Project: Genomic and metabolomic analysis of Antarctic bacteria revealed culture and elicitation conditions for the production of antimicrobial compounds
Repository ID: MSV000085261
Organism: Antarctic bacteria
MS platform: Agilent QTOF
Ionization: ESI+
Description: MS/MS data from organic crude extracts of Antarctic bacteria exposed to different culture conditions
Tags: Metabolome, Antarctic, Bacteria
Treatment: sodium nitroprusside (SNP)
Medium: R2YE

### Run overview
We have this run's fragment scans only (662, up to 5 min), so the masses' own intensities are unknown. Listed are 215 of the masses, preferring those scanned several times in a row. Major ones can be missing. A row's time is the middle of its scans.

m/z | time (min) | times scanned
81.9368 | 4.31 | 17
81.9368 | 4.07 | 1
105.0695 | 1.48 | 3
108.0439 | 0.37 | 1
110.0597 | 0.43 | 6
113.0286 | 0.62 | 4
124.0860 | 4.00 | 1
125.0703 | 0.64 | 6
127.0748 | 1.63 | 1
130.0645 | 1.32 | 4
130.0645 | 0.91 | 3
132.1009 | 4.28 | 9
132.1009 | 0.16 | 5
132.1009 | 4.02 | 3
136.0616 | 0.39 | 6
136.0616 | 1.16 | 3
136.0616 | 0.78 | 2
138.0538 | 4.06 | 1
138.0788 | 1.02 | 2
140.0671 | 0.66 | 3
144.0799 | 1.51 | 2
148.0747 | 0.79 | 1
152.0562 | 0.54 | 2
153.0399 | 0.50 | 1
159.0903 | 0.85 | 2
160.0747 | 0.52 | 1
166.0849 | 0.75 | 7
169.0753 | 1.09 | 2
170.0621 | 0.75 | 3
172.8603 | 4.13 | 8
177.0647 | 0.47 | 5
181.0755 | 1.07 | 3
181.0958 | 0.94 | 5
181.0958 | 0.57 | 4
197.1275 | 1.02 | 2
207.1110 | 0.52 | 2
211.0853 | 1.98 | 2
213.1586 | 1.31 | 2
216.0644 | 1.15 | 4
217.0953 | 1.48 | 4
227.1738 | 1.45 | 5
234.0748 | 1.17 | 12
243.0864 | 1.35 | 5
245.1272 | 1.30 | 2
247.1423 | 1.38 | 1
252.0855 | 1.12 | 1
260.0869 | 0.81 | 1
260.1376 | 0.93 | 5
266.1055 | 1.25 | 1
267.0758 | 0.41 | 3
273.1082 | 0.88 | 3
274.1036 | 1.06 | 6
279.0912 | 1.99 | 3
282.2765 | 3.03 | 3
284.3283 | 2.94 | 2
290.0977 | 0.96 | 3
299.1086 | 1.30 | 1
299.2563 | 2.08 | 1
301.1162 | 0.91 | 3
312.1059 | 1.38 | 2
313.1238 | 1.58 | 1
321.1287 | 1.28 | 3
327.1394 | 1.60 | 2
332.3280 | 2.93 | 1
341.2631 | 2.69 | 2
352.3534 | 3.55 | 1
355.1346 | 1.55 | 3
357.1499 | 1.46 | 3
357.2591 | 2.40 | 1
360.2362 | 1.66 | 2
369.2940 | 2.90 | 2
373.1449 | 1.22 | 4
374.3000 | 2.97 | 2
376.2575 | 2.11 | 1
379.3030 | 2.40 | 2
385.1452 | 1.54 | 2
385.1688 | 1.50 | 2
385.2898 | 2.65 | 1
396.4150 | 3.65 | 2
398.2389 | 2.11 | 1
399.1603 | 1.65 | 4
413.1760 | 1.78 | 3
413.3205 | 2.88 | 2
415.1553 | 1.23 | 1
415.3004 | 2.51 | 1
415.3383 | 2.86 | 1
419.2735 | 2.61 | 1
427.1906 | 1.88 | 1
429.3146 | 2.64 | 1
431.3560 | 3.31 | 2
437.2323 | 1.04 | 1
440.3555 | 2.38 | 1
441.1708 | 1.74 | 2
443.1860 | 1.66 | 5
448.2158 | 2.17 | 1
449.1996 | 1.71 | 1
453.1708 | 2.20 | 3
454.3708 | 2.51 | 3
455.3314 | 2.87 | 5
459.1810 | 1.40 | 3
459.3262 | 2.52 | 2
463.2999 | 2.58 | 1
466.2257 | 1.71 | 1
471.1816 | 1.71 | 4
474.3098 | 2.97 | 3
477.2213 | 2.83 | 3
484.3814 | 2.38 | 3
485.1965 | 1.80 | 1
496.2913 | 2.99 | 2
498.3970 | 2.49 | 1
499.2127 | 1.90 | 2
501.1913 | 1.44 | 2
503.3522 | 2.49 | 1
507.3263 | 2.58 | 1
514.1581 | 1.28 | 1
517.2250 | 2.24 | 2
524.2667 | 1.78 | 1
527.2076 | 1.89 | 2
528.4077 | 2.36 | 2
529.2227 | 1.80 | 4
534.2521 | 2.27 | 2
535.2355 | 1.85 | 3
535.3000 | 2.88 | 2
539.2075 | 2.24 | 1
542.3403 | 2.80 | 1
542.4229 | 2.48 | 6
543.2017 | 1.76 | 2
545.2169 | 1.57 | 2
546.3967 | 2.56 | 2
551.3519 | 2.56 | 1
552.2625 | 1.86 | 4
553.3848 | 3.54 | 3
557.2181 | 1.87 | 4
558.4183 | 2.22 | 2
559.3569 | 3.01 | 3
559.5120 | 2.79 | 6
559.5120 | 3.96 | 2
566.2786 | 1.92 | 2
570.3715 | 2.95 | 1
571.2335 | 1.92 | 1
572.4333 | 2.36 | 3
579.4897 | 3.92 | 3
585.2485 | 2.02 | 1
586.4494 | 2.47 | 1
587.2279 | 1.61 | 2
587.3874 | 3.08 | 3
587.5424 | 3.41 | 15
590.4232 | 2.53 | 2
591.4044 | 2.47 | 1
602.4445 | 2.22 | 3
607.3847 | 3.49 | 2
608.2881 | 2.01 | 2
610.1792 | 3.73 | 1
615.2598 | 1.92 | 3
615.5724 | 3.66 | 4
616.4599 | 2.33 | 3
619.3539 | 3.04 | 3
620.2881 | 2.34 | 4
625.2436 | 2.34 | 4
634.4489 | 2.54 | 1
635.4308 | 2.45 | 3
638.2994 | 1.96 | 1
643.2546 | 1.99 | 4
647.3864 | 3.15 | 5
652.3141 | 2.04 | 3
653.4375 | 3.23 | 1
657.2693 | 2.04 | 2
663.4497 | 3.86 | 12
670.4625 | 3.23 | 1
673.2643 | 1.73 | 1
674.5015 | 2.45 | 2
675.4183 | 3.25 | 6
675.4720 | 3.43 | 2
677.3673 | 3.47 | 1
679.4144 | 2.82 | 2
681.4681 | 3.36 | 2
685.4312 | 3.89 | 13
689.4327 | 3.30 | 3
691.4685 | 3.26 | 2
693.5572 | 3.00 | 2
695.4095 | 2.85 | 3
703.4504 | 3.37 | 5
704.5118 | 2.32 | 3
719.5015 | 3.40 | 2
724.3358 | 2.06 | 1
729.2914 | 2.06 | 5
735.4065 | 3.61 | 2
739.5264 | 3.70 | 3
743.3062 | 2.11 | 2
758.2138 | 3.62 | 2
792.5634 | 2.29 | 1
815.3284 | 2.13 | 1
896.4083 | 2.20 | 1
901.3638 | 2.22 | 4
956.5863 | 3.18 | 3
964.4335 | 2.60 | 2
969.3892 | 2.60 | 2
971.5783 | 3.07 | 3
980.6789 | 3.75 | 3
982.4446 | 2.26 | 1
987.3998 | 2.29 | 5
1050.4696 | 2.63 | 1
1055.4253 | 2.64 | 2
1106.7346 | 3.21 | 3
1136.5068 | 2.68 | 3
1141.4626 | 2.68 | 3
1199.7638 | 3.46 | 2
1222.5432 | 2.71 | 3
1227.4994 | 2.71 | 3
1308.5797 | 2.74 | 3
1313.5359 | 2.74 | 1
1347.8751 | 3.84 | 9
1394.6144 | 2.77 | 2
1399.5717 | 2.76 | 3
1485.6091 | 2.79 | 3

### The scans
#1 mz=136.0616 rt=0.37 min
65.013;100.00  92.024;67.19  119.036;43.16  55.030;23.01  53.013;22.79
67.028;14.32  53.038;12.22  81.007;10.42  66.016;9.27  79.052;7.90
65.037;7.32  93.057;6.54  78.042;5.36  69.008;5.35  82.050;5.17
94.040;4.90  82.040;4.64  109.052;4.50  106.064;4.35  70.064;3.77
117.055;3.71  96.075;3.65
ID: Formula C5H5N5, ion [M+H]+. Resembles Adenine (Nc1ncnc2[nH]cnc12) but not peak for peak; possibly an isomer.
Peaks: 119.036: C5H3N4+ (NH3 lost); 109.052: C4H5N4+ (HCN lost); 94.040: C4H4N3+ (CH2N2 lost); 92.024: C4H2N3+ (CH4N2 lost); 82.040: C3H4N3+ (C2H2N2 lost); 67.028: C3H3N2+ (C2H3N3 lost); 65.013: C3HN2+ (C2H5N3 lost); 55.030: C2H3N2+ (C3H3N3 lost); 53.013: C2HN2+ (C3H5N3 lost)

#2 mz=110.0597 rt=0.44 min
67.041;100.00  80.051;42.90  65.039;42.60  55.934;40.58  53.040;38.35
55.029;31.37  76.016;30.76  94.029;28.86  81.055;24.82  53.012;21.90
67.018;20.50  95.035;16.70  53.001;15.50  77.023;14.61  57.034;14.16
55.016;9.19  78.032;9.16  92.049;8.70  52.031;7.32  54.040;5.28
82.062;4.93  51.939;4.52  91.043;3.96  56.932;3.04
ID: Ion C6H8NO+, likely [M+H]+ of C6H7NO; structure open.
Candidates for C6H7NO [M+H]+, with the chance of each: 6-Methyl-3-hydroxypyridine, Cc1ccc(O)cn1 0.17; 3-Hydroxy-2-methylpyridine, Cc1ncccc1O 0.03; something else 0.80
Peaks: 94.029: C5H4NO+ (CH4 lost); 92.049: C6H6N+ (H2O lost); 80.051: C5H6N+ (CH2O lost); 67.018: C4H3O+ (C2H5N lost); 65.039: C5H5+ (CH3NO lost); 57.034: C3H5O+ (C3H3N lost); 55.016: C3H3O+ (C3H5N lost); 53.040: C4H5+ (C2H3NO lost); 53.001: C3HO+ (C3H7N lost)

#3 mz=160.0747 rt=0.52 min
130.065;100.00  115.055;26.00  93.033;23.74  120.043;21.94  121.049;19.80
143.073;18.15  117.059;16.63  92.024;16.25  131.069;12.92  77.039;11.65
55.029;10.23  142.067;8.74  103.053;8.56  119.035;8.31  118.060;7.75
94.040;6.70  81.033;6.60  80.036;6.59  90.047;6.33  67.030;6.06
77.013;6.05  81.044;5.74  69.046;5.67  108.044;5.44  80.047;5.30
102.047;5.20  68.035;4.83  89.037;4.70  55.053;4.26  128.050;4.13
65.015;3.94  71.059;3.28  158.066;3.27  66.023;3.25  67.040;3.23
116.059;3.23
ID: Tentatively quinolin-4-ylmethanol, OCc1ccnc2ccccc12 (C10H9NO, [M+H]+).
Candidates for C10H9NO [M+H]+, with the chance of each: quinolin-4-ylmethanol, OCc1ccnc2ccccc12 0.62; something else 0.38
Peaks: 130.065: C9H8N+ (CH2O lost); 128.050: C9H6N+ (CH4O lost); 120.043: C7H6NO+ (C3H4 lost); 115.055: C9H7+ (CH3NO lost); 108.044: C6H6NO+ (C4H4 lost); 103.053: C8H7+ (C2H3NO lost); 93.033: C6H5O+ (C4H5N lost); 89.037: C7H5+ (C3H5NO lost); 81.033: C5H5O+ (C5H5N lost); 77.039: C6H5+ (C4H5NO lost); 55.053: C4H7+

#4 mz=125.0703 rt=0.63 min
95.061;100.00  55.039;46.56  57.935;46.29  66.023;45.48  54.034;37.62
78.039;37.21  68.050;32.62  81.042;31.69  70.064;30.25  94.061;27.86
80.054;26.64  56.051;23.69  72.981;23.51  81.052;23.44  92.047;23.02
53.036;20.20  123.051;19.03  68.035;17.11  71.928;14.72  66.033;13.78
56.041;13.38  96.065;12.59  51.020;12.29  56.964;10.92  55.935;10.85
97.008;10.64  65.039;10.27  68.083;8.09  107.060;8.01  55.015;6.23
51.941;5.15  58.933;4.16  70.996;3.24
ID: Ion C6H9N2O+, likely [M+H]+ of C6H8N2O; structure open. Some main peaks are unassigned, so the spectrum may be mixed.

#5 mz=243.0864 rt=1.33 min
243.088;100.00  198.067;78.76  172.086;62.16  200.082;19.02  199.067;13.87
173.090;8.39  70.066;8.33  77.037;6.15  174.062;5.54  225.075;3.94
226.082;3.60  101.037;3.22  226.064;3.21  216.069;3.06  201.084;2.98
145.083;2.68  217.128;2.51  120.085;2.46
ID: Level 3: C12H10N4O2 | [M+H]+ | lumichrome or isomer | Cc1cc2nc3[nH]c(=O)[nH]c(=O)c3nc2cc1C.
Peaks: 243.088: C12H11N4O2+ (precursor); 200.082: C11H10N3O+ (HNCO lost); 198.067: C11H8N3O+ (CH3NO lost); 172.086: C10H10N3+ (C2HNO2 lost); 77.037: C6H5+

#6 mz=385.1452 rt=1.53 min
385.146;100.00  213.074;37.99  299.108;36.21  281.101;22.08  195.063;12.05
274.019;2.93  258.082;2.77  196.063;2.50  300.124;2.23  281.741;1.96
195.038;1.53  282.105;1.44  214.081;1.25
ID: [M+Na]+ of C16H26O9, probably CC(O)CC(=O)OC(C)CC(=O)OC(C)CC(=O)OC(C)CC(=O)O.
Candidates for C16H26O9 [M+Na]+, with the chance of each: CC(O)CC(=O)OC(C)CC(=O)OC(C)CC(=O)OC(C)CC(=O)O 0.78; something else 0.22
Peaks: 385.146: C16H26NaO9+ (precursor); 299.108: C12H20NaO7+ (C4H6O2 lost)

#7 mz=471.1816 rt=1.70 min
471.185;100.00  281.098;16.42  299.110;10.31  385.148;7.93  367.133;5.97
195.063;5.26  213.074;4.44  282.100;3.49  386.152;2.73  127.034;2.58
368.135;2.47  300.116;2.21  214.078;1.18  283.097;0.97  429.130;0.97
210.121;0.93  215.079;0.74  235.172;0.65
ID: [M+Na]+ of C20H32O11, probably CC(O)CC(=O)OC(C)CC(=O)OC(C)CC(=O)OC(C)CC(=O)OC(C)CC(=O)O.
Candidates for C20H32O11 [M+Na]+, with the chance of each: CC(O)CC(=O)OC(C)CC(=O)OC(C)CC(=O)OC(C)CC(=O)OC(C)CC(=O)O 0.76; something else 0.24
Peaks: 471.185: C20H32NaO11+ (precursor); 367.133: C16H24NaO8+; 283.097: C17H15O4+

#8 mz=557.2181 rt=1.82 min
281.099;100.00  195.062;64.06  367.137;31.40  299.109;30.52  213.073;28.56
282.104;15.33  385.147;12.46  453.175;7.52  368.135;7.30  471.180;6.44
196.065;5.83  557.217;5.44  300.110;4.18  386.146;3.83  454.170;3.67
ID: [M+Na]+ of C24H38O13, probably CC(O)CC(=O)OC(C)CC(=O)OC(C)CC(=O)OC(C)CC(=O)OC(C)CC(=O)OC(C)CC(=O)O. Likely class: Carboxylic acids and derivatives.
Candidates for C24H38O13 [M+Na]+, with the chance of each: CC(O)CC(=O)OC(C)CC(=O)OC(C)CC(=O)OC(C)CC(=O)OC(C)CC(=O)OC(C)CC(=O)O 0.78; something else 0.22
Peaks: 557.217: C24H38NaO13+ (precursor); 471.180: C20H32NaO11+ (C4H6O2 lost); 195.062: C8H12NaO4+

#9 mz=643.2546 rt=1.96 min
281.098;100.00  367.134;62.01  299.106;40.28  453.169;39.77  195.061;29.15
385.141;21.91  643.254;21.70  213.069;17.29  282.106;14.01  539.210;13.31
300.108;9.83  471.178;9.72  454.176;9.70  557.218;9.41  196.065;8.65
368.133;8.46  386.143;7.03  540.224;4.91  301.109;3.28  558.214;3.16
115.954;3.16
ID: [M+Na]+ of C28H44O15, probably CC(O)CC(=O)OC(C)CC(=O)OC(C)CC(=O)OC(C)CC(=O)OC(C)CC(=O)OC(C)CC(=O)OC(C)CC(=O)O.
Candidates for C28H44O15 [M+Na]+, with the chance of each: CC(O)CC(=O)OC(C)CC(=O)OC(C)CC(=O)OC(C)CC(=O)OC(C)CC(=O)OC(C)CC(=O)OC(C)CC(=O)O 0.80; something else 0.20
Peaks: 643.254: C28H44NaO15+ (precursor); 471.178: C20H32NaO11+; 453.169: C20H30NaO10+; 195.061: C8H12NaO4+

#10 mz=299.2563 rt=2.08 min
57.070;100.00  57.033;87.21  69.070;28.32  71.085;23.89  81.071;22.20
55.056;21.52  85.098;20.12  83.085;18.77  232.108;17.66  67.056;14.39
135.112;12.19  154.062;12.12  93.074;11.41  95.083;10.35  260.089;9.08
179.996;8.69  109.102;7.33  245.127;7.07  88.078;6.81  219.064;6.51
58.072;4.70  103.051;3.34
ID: Probably MG 15:0, C18H36O4, as [M+H-H2O]+.
Peaks: 109.102: C8H13+; 83.085: C6H11+; 81.071: C6H9+; 71.085: C5H11+; 69.070: C5H9+; 57.070: C4H9+; 57.033: C3H5O+; 55.056: C4H7+

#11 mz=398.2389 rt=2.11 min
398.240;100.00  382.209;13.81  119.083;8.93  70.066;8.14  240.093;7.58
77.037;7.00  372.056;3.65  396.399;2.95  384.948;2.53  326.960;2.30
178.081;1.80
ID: [M+Na]+ of C21H33N3O3; a weak lead is CC(C)(C)C(=O)Nc1cc(NC(=O)C(C)(C)C)cc(NC(=O)C(C)(C)C)c1 or something close to it. Likely class: Benzene and substituted derivatives. This ion alone may not settle the call.
Peaks: 398.240: C21H33N3NaO3+ (precursor); 382.209: C20H29N3NaO3+ (CH4 lost); 70.066: C4H8N+

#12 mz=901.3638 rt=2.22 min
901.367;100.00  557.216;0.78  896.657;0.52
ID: [M+Na]+ of C40H62O21, probably CC(O)CC(=O)OC(C)CC(=O)OC(C)CC(=O)OC(C)CC(=O)OC(C)CC(=O)OC(C)CC(=O)OC(C)CC(=O)OC(C)CC(=O)OC(C)CC(=O)OC(C)CC(=O)O. Likely class: Carboxylic acids and derivatives. A better scan would help confirm this.
Candidates for C40H62O21 [M+Na]+, with the chance of each: CC(O)CC(=O)OC(C)CC(=O)OC(C)CC(=O)OC(C)CC(=O)OC(C)CC(=O)OC(C)CC(=O)OC(C)CC(=O)OC(C)CC(=O)OC(C)CC(=O)OC(C)CC(=O)O 0.71; something else 0.29

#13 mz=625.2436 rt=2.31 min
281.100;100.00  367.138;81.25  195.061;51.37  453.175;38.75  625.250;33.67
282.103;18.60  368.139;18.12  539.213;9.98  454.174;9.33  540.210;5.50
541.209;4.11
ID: Tentatively CC1CC(=O)OC(C)CC(=O)OC(C)CC(=O)OC(C)CC(=O)OC(C)CC(=O)OC(C)CC(=O)OC(C)CC(=O)O1 (C28H42O14, [M+Na]+).
Candidates for C28H42O14 [M+Na]+, with the chance of each: CC1CC(=O)OC(C)CC(=O)OC(C)CC(=O)OC(C)CC(=O)OC(C)CC(=O)OC(C)CC(=O)OC(C)CC(=O)O1 0.59; CCC1OC(=O)C(CC)OC(=O)C(CC)OC(=O)C(CC)OC(=O)C(CC)OC(=O)C(CC)OC(=O)C(CC)OC1=O 0.06; something else 0.35
Peaks: 625.250: C28H42NaO14+ (precursor); 195.061: C8H12NaO4+

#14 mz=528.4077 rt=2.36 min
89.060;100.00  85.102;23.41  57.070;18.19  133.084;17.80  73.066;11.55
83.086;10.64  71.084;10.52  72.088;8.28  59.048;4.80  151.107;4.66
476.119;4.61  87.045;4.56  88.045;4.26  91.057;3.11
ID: [M+NH4]+ of C26H54O9; a weak lead is CCCCCCCCCCOCCOCCOCCOCCOCCOCCOCCOCCO or something close to it.
Peaks: 89.060: C4H9O2+; 87.045: C4H7O2+; 85.102: C6H13+; 83.086: C6H11+; 73.066: C4H9O+; 71.084: C5H11+; 59.048: C3H7O+; 57.070: C4H9+

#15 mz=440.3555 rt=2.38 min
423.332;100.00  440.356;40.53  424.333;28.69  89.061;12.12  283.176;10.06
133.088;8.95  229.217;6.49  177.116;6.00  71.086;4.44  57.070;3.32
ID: [M+NH4]+ of C22H46O7; a weak lead is CCCCCCCCCCOCCOCCOCCOCCOCCOCCO or something close to it. Likely class: Organooxygen compounds.
Peaks: 440.356: C22H50NO7+ (precursor); 423.332: C22H47O7+ (NH3 lost); 283.176: C12H27O7+; 229.217: C14H29O2+; 71.086: C5H11+

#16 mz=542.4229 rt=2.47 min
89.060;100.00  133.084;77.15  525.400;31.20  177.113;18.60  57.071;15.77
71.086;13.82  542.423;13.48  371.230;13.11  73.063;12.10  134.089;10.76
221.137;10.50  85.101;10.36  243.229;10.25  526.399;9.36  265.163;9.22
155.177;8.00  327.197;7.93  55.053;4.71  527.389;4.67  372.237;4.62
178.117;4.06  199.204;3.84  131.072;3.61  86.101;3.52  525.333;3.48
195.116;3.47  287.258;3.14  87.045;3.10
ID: Level 3: related to the [M+NH4]+ ion of Polidocanol, CCCCCCCCCCCCOCCOCCOCCOCCOCCOCCOCCOCCOCCO, with -C3H6O (-58.0419 Da). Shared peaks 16, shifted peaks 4. That gives C27H56O9 ([M+NH4]+). The formula is firmer than the structure.
Peaks: 542.423: C27H60NO9+ (precursor); 525.400: C27H57O9+ (NH3 lost); 327.197: C14H31O8+; 265.163: C12H25O6+; 243.229: C15H31O2+; 221.137: C10H21O5+; 199.204: C13H27O+; 177.113: C8H17O4+; 133.084: C6H13O3+; 89.060: C4H9O2+; 87.045: C4H7O2+; 85.101: C6H13+; 73.063: C4H9O+; 71.086: C5H11+; 57.071: C4H9+

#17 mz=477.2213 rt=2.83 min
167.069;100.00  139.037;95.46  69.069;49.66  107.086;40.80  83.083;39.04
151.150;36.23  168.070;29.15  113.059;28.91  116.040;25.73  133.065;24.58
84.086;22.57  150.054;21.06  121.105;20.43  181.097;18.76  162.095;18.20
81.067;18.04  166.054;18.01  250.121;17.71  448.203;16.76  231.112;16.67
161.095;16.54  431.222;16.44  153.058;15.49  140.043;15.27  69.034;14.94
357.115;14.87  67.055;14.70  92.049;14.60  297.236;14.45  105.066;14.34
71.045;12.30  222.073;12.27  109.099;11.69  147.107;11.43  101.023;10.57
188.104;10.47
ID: [M+Na]+ of C27H34O6; a weak lead is CC(C)C(=O)OCC(C)(C)C(OC(=O)c1ccccc1C(=O)OCc1ccccc1)C(C)C or something close to it. A better scan would help confirm this.
Peaks: 431.222: C26H32NaO4+ (CH2O2 lost); 167.069: C9H11O3+; 139.037: C5H8NaO3+; 133.065: C9H9O+; 113.059: C6H9O2+; 107.086: C8H11+; 101.023: C4H5O3+; 69.069: C5H9+; 69.034: C4H5O+; 67.055: C5H7+

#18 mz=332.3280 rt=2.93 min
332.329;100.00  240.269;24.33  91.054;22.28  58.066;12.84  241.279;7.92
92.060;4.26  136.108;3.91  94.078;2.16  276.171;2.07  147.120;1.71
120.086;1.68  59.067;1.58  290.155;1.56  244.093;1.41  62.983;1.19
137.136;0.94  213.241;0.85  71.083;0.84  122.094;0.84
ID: Likely Benzyl-dimethyl-tetradecylammonium, CCCCCCCCCCCCCC[N+](C)(C)Cc1ccccc1 or a close isomer (C23H42N, [M]+). A better scan would help confirm this.
Peaks: 332.329: C23H42N+ (precursor); 240.269: C16H34N+ (C7H8 lost); 91.054: C7H7+; 58.066: C3H8N+

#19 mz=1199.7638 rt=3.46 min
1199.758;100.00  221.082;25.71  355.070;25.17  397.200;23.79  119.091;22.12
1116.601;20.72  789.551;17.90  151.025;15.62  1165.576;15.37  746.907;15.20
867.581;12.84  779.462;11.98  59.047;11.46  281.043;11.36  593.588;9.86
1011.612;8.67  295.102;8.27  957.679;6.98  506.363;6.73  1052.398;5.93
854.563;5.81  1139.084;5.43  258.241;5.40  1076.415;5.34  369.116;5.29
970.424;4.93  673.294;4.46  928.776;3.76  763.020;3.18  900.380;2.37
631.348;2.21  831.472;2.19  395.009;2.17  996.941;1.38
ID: [M+Na]+ of C73H108O12, probably Antioxidant 1010, CC(C)(C)c1cc(CCC(=O)OCC(COC(=O)CCc2cc(C(C)(C)C)c(O)c(C(C)(C)C)c2)(COC(=O)CCc2cc(C(C)(C)C)c(O)c(C(C)(C)C)c2)COC(=O)CCc2cc(C(C)(C)C)c(O)c(C(C)(C)C)c2)cc(C(C)(C)C)c1O. Likely class: Carboxylic acids and derivatives. A better scan would help confirm this.
Candidates for C73H108O12 [M+Na]+, with the chance of each: Antioxidant 1010, CC(C)(C)c1cc(CCC(=O)OCC(COC(=O)CCc2cc(C(C)(C)C)c(O)c(C(C)(C)C)c2)(COC(=O)CCc2cc(C(C)(C)C)c(O)c(C(C)(C)C)c2)COC(=O)CCc2cc(C(C)(C)C)c(O)c(C(C)(C)C)c2)cc(C(C)(C)C)c1O 0.86; something else 0.14
Peaks: 1199.758: C73H108NaO12+ (precursor); 295.102: C11H19O9+; 221.082: C12H13O4+

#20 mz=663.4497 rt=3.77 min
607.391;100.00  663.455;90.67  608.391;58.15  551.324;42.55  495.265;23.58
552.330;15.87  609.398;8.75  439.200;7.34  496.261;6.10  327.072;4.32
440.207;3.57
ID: Level 2: Tris(2,4-di-tert-butylphenyl)phosphate | C42H63O4P | [M+H]+ | CC(C)(C)c1ccc(OP(=O)(Oc2ccc(C(C)(C)C)cc2C(C)(C)C)Oc2ccc(C(C)(C)C)cc2C(C)(C)C)c(C(C)(C)C)c1.
Peaks: 663.455: C42H64O4P+ (precursor); 609.398: C38H58O4P+ (C4H6 lost); 607.391: C38H56O4P+ (C4H8 lost); 551.324: C34H48O4P+; 495.265: C30H40O4P+; 439.200: C26H32O4P+

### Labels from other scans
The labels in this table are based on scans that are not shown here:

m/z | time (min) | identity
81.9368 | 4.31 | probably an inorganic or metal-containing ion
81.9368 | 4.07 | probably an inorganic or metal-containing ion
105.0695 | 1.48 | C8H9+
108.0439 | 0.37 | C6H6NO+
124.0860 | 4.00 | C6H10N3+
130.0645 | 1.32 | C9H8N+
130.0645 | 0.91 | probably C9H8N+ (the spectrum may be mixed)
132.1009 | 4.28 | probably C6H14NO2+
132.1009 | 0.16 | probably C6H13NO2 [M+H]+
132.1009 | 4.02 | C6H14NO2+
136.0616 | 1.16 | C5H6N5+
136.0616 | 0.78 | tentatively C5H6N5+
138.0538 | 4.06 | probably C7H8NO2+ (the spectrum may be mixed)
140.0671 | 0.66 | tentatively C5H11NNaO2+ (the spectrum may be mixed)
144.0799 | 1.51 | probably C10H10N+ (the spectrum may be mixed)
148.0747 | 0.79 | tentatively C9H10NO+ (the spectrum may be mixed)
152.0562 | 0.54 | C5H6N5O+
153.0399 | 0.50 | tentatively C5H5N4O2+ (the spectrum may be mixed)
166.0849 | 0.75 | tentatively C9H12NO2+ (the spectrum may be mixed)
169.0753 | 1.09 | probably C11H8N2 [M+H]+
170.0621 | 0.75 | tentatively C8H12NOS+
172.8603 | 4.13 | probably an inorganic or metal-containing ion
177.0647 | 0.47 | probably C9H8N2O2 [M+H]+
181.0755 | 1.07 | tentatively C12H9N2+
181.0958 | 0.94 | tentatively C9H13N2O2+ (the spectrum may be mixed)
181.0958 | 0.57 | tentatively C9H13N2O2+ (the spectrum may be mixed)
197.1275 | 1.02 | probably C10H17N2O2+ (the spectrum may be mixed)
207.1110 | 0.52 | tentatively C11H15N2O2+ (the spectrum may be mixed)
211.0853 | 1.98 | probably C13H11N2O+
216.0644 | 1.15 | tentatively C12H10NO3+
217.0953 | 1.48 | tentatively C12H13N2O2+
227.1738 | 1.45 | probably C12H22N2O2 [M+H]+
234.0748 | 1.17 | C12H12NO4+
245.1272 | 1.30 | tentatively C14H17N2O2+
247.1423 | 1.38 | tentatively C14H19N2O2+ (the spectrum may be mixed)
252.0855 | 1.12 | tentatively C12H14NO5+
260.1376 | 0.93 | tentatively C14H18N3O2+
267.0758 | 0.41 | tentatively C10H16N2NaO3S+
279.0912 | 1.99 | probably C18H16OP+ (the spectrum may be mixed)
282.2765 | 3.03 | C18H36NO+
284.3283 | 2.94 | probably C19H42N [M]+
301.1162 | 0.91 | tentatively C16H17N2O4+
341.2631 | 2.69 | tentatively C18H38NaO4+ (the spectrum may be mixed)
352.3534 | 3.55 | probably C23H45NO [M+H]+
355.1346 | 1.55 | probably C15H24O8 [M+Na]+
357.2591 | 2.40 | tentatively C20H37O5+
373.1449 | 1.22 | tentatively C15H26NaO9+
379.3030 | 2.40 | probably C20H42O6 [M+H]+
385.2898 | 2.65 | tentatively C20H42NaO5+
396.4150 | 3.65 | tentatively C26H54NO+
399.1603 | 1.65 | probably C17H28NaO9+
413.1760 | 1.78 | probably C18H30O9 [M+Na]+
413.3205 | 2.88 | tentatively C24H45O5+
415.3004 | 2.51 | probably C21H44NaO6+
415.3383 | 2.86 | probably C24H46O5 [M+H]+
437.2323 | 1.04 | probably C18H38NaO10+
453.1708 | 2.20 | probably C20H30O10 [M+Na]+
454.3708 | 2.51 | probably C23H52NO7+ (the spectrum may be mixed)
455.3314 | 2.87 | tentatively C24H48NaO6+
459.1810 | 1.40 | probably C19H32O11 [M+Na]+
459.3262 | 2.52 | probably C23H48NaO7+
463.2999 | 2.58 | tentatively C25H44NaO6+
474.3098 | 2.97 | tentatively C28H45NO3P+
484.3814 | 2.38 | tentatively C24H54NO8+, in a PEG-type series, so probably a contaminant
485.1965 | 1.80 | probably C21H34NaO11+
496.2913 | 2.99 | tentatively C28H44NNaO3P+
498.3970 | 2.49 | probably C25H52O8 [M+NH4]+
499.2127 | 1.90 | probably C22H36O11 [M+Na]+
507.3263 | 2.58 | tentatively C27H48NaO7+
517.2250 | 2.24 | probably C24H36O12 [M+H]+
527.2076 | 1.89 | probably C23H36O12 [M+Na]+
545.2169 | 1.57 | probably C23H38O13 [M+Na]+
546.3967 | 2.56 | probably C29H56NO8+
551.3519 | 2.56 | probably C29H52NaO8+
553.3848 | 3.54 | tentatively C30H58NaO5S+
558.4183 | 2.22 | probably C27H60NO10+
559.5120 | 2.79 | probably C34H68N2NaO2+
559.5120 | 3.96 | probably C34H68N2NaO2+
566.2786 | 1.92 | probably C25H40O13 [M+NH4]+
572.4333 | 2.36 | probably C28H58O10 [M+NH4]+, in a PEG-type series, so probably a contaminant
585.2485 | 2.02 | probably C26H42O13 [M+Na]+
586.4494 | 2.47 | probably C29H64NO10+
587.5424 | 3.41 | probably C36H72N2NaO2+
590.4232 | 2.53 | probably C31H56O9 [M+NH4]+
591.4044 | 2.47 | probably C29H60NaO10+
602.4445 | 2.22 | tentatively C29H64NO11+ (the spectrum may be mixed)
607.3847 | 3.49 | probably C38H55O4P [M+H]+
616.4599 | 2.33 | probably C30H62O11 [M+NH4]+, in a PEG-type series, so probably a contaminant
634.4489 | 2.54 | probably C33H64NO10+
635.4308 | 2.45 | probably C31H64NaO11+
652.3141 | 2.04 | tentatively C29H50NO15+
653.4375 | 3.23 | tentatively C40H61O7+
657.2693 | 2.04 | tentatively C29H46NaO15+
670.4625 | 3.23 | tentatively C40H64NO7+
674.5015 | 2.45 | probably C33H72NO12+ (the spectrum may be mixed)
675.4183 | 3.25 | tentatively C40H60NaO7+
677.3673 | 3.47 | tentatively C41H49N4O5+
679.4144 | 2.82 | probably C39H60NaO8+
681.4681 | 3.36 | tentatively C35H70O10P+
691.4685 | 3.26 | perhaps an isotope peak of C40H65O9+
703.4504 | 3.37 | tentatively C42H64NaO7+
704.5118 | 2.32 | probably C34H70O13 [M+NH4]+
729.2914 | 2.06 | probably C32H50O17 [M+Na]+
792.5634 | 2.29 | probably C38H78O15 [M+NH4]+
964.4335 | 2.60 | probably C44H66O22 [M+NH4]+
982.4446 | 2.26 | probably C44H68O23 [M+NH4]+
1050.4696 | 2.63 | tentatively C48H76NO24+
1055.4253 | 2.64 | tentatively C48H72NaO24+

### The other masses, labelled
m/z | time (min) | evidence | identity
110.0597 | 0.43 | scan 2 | probably C6H7NO [M+H]+
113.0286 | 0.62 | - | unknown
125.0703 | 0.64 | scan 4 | probably C6H8N2O [M+H]+ (the spectrum may be mixed)
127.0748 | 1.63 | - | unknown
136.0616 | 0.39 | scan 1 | tentatively Adenine or an isomer, C5H5N5 [M+H]+
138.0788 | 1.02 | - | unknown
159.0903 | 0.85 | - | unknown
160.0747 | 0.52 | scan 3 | tentatively quinolin-4-ylmethanol, C10H9NO [M+H]+
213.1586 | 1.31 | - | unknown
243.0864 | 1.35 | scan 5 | tentatively lumichrome or an isomer, C12H10N4O2 [M+H]+
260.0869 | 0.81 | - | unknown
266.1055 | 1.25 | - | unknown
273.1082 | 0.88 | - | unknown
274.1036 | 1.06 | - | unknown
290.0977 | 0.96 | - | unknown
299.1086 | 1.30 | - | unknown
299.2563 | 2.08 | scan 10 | likely MG 15:0, C18H36O4 [M+H-H2O]+
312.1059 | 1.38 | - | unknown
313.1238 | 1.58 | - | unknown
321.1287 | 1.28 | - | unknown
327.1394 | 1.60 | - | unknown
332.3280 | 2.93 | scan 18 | likely Benzyl-dimethyl-tetradecylammonium or an isomer, C23H42N [M]+, usually a lab contaminant
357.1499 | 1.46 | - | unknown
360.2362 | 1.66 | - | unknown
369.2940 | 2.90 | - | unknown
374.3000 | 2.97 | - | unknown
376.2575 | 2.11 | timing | probably [M+H]+ of the molecule that gives 398.2389 (C21H33N3O3), usually a lab contaminant
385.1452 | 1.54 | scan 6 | likely CC(O)CC(=O)OC(C)CC(=O)OC(C)CC(=O)OC(C)CC(=O)O, C16H26O9 [M+Na]+
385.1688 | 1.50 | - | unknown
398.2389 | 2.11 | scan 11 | tentatively CC(C)(C)C(=O)Nc1cc(NC(=O)C(C)(C)C)cc(NC(=O)C(C)(C)C)c1 or an isomer, C21H33N3O3 [M+Na]+, usually a lab contaminant
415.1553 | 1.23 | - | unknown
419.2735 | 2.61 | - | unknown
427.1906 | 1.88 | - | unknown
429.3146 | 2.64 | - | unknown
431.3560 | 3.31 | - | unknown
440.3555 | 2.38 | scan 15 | tentatively CCCCCCCCCCOCCOCCOCCOCCOCCOCCO or an isomer, C22H46O7 [M+NH4]+, usually a lab contaminant
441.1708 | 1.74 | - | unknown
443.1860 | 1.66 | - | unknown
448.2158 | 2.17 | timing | probably [M+NH4]+ of the molecule that gives 453.1708 (C20H30O10)
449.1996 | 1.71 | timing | probably [M+H]+ of the molecule that gives 471.1816 (C20H32O11)
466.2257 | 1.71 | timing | probably [M+NH4]+ of the molecule that gives 471.1816 (C20H32O11)
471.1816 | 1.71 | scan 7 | likely CC(O)CC(=O)OC(C)CC(=O)OC(C)CC(=O)OC(C)CC(=O)OC(C)CC(=O)O, C20H32O11 [M+Na]+
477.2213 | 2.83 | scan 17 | tentatively CC(C)C(=O)OCC(C)(C)C(OC(=O)c1ccccc1C(=O)OCc1ccccc1)C(C)C or an isomer, C27H34O6 [M+Na]+, usually a lab contaminant
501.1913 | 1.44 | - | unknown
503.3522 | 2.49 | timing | probably [M+Na]+ of the molecule that gives 498.3970 (C25H52O8)
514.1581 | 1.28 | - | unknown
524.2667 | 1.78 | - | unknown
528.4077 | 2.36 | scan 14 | tentatively CCCCCCCCCCOCCOCCOCCOCCOCCOCCOCCOCCO or an isomer, C26H54O9 [M+NH4]+, usually a lab contaminant
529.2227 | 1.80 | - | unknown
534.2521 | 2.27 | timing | probably [M+NH4]+ of the molecule that gives 517.2250 (C24H36O12)
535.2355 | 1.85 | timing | probably [M+H]+ of the molecule that gives 557.2181 (C24H38O13), usually a lab contaminant
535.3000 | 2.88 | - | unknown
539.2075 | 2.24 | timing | probably [M+Na]+ of the molecule that gives 517.2250 (C24H36O12)
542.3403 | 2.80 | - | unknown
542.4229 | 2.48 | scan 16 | probably C27H56O9 [M+NH4]+
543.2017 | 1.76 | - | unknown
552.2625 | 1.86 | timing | probably [M+NH4]+ of the molecule that gives 557.2181 (C24H38O13), usually a lab contaminant
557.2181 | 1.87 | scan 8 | likely CC(O)CC(=O)OC(C)CC(=O)OC(C)CC(=O)OC(C)CC(=O)OC(C)CC(=O)OC(C)CC(=O)O, C24H38O13 [M+Na]+, usually a lab contaminant
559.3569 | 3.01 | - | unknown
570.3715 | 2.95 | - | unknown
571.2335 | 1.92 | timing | probably [M+Na]+ of the molecule that gives 566.2786 (C25H40O13)
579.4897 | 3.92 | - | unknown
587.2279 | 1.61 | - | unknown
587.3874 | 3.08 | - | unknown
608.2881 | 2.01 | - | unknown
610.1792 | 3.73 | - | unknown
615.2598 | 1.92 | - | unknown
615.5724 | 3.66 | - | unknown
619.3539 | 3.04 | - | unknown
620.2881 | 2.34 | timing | probably [M+NH4]+ of the molecule that gives 625.2436 (C28H42O14), usually a lab contaminant
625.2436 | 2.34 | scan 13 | tentatively CC1CC(=O)OC(C)CC(=O)OC(C)CC(=O)OC(C)CC(=O)OC(C)CC(=O)OC(C)CC(=O)OC(C)CC(=O)O1, C28H42O14 [M+Na]+, usually a lab contaminant
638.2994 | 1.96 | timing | probably [M+NH4]+ of the molecule that gives 643.2546 (C28H44O15), usually a lab contaminant
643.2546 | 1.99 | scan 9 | likely CC(O)CC(=O)OC(C)CC(=O)OC(C)CC(=O)OC(C)CC(=O)OC(C)CC(=O)OC(C)CC(=O)OC(C)CC(=O)O, C28H44O15 [M+Na]+, usually a lab contaminant
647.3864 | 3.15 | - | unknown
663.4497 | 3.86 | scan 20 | putatively Tris(2,4-di-tert-butylphenyl)phosphate, C42H63O4P [M+H]+, usually a lab contaminant
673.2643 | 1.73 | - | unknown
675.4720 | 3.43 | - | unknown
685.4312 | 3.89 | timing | probably [M+Na]+ of the molecule that gives 663.4497 (putatively Tris(2,4-di-tert-butylphenyl)phosphate), usually a lab contaminant
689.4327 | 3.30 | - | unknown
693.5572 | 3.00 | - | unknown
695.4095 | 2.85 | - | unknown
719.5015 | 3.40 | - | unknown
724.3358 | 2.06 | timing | probably [M+NH4]+ of the molecule that gives 729.2914 (C32H50O17)
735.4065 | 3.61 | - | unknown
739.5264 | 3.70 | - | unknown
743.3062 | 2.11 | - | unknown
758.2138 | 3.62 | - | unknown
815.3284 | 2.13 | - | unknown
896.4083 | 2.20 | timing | probably [M+NH4]+ of the molecule that gives 901.3638 (C40H62O21)
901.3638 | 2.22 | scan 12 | likely CC(O)CC(=O)OC(C)CC(=O)OC(C)CC(=O)OC(C)CC(=O)OC(C)CC(=O)OC(C)CC(=O)OC(C)CC(=O)OC(C)CC(=O)OC(C)CC(=O)OC(C)CC(=O)O, C40H62O21 [M+Na]+
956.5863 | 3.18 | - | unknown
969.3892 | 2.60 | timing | probably [M+Na]+ of the molecule that gives 964.4335 (C44H66O22)
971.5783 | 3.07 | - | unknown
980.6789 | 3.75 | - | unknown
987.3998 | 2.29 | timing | probably [M+Na]+ of the molecule that gives 982.4446 (C44H68O23)
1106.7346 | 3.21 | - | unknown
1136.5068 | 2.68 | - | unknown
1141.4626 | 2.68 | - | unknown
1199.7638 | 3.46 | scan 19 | likely Antioxidant 1010, C73H108O12 [M+Na]+, usually a lab contaminant
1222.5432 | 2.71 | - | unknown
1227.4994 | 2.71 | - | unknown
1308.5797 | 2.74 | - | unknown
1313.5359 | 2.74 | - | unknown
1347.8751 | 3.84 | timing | probably [2M+Na]+ of the molecule that gives 663.4497 (putatively Tris(2,4-di-tert-butylphenyl)phosphate), usually a lab contaminant
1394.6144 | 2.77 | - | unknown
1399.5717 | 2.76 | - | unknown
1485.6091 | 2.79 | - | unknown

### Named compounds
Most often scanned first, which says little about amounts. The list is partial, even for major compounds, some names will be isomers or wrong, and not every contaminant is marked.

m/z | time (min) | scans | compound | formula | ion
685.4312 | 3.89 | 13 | putatively Tris(2,4-di-tert-butylphenyl)phosphate, usually a lab contaminant | C42H63O4P | probably [M+Na]+
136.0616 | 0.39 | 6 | tentatively Adenine or an isomer | C5H5N5 | [M+H]+
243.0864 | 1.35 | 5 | tentatively lumichrome or an isomer | C12H10N4O2 | [M+H]+
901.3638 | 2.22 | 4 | likely CC(O)CC(=O)OC(C)CC(=O)OC(C)CC(=O)OC(C)CC(=O)OC(C)CC(=O)OC(C)CC(=O)OC(C)CC(=O)OC(C)CC(=O)OC(C)CC(=O)OC(C)CC(=O)O | C40H62O21 | [M+Na]+
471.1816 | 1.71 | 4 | likely CC(O)CC(=O)OC(C)CC(=O)OC(C)CC(=O)OC(C)CC(=O)OC(C)CC(=O)O | C20H32O11 | [M+Na]+
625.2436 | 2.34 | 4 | tentatively CC1CC(=O)OC(C)CC(=O)OC(C)CC(=O)OC(C)CC(=O)OC(C)CC(=O)OC(C)CC(=O)OC(C)CC(=O)O1, usually a lab contaminant | C28H42O14 | [M+Na]+
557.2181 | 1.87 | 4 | likely CC(O)CC(=O)OC(C)CC(=O)OC(C)CC(=O)OC(C)CC(=O)OC(C)CC(=O)OC(C)CC(=O)O, usually a lab contaminant | C24H38O13 | [M+Na]+
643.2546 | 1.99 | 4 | likely CC(O)CC(=O)OC(C)CC(=O)OC(C)CC(=O)OC(C)CC(=O)OC(C)CC(=O)OC(C)CC(=O)OC(C)CC(=O)O, usually a lab contaminant | C28H44O15 | [M+Na]+
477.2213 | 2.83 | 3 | tentatively CC(C)C(=O)OCC(C)(C)C(OC(=O)c1ccccc1C(=O)OCc1ccccc1)C(C)C or an isomer, usually a lab contaminant | C27H34O6 | [M+Na]+
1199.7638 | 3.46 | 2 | likely Antioxidant 1010, usually a lab contaminant | C73H108O12 | [M+Na]+
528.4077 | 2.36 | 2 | tentatively CCCCCCCCCCOCCOCCOCCOCCOCCOCCOCCOCCO or an isomer, usually a lab contaminant | C26H54O9 | [M+NH4]+
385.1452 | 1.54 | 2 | likely CC(O)CC(=O)OC(C)CC(=O)OC(C)CC(=O)OC(C)CC(=O)O | C16H26O9 | [M+Na]+
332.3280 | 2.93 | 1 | likely Benzyl-dimethyl-tetradecylammonium or an isomer, usually a lab contaminant | C23H42N | [M]+
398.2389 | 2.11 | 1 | tentatively CC(C)(C)C(=O)Nc1cc(NC(=O)C(C)(C)C)cc(NC(=O)C(C)(C)C)c1 or an isomer, usually a lab contaminant | C21H33N3O3 | [M+Na]+
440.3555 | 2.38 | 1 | tentatively CCCCCCCCCCOCCOCCOCCOCCOCCOCCO or an isomer, usually a lab contaminant | C22H46O7 | [M+NH4]+
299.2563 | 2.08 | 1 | likely MG 15:0 | C18H36O4 | [M+H-H2O]+
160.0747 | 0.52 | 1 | tentatively quinolin-4-ylmethanol | C10H9NO | [M+H]+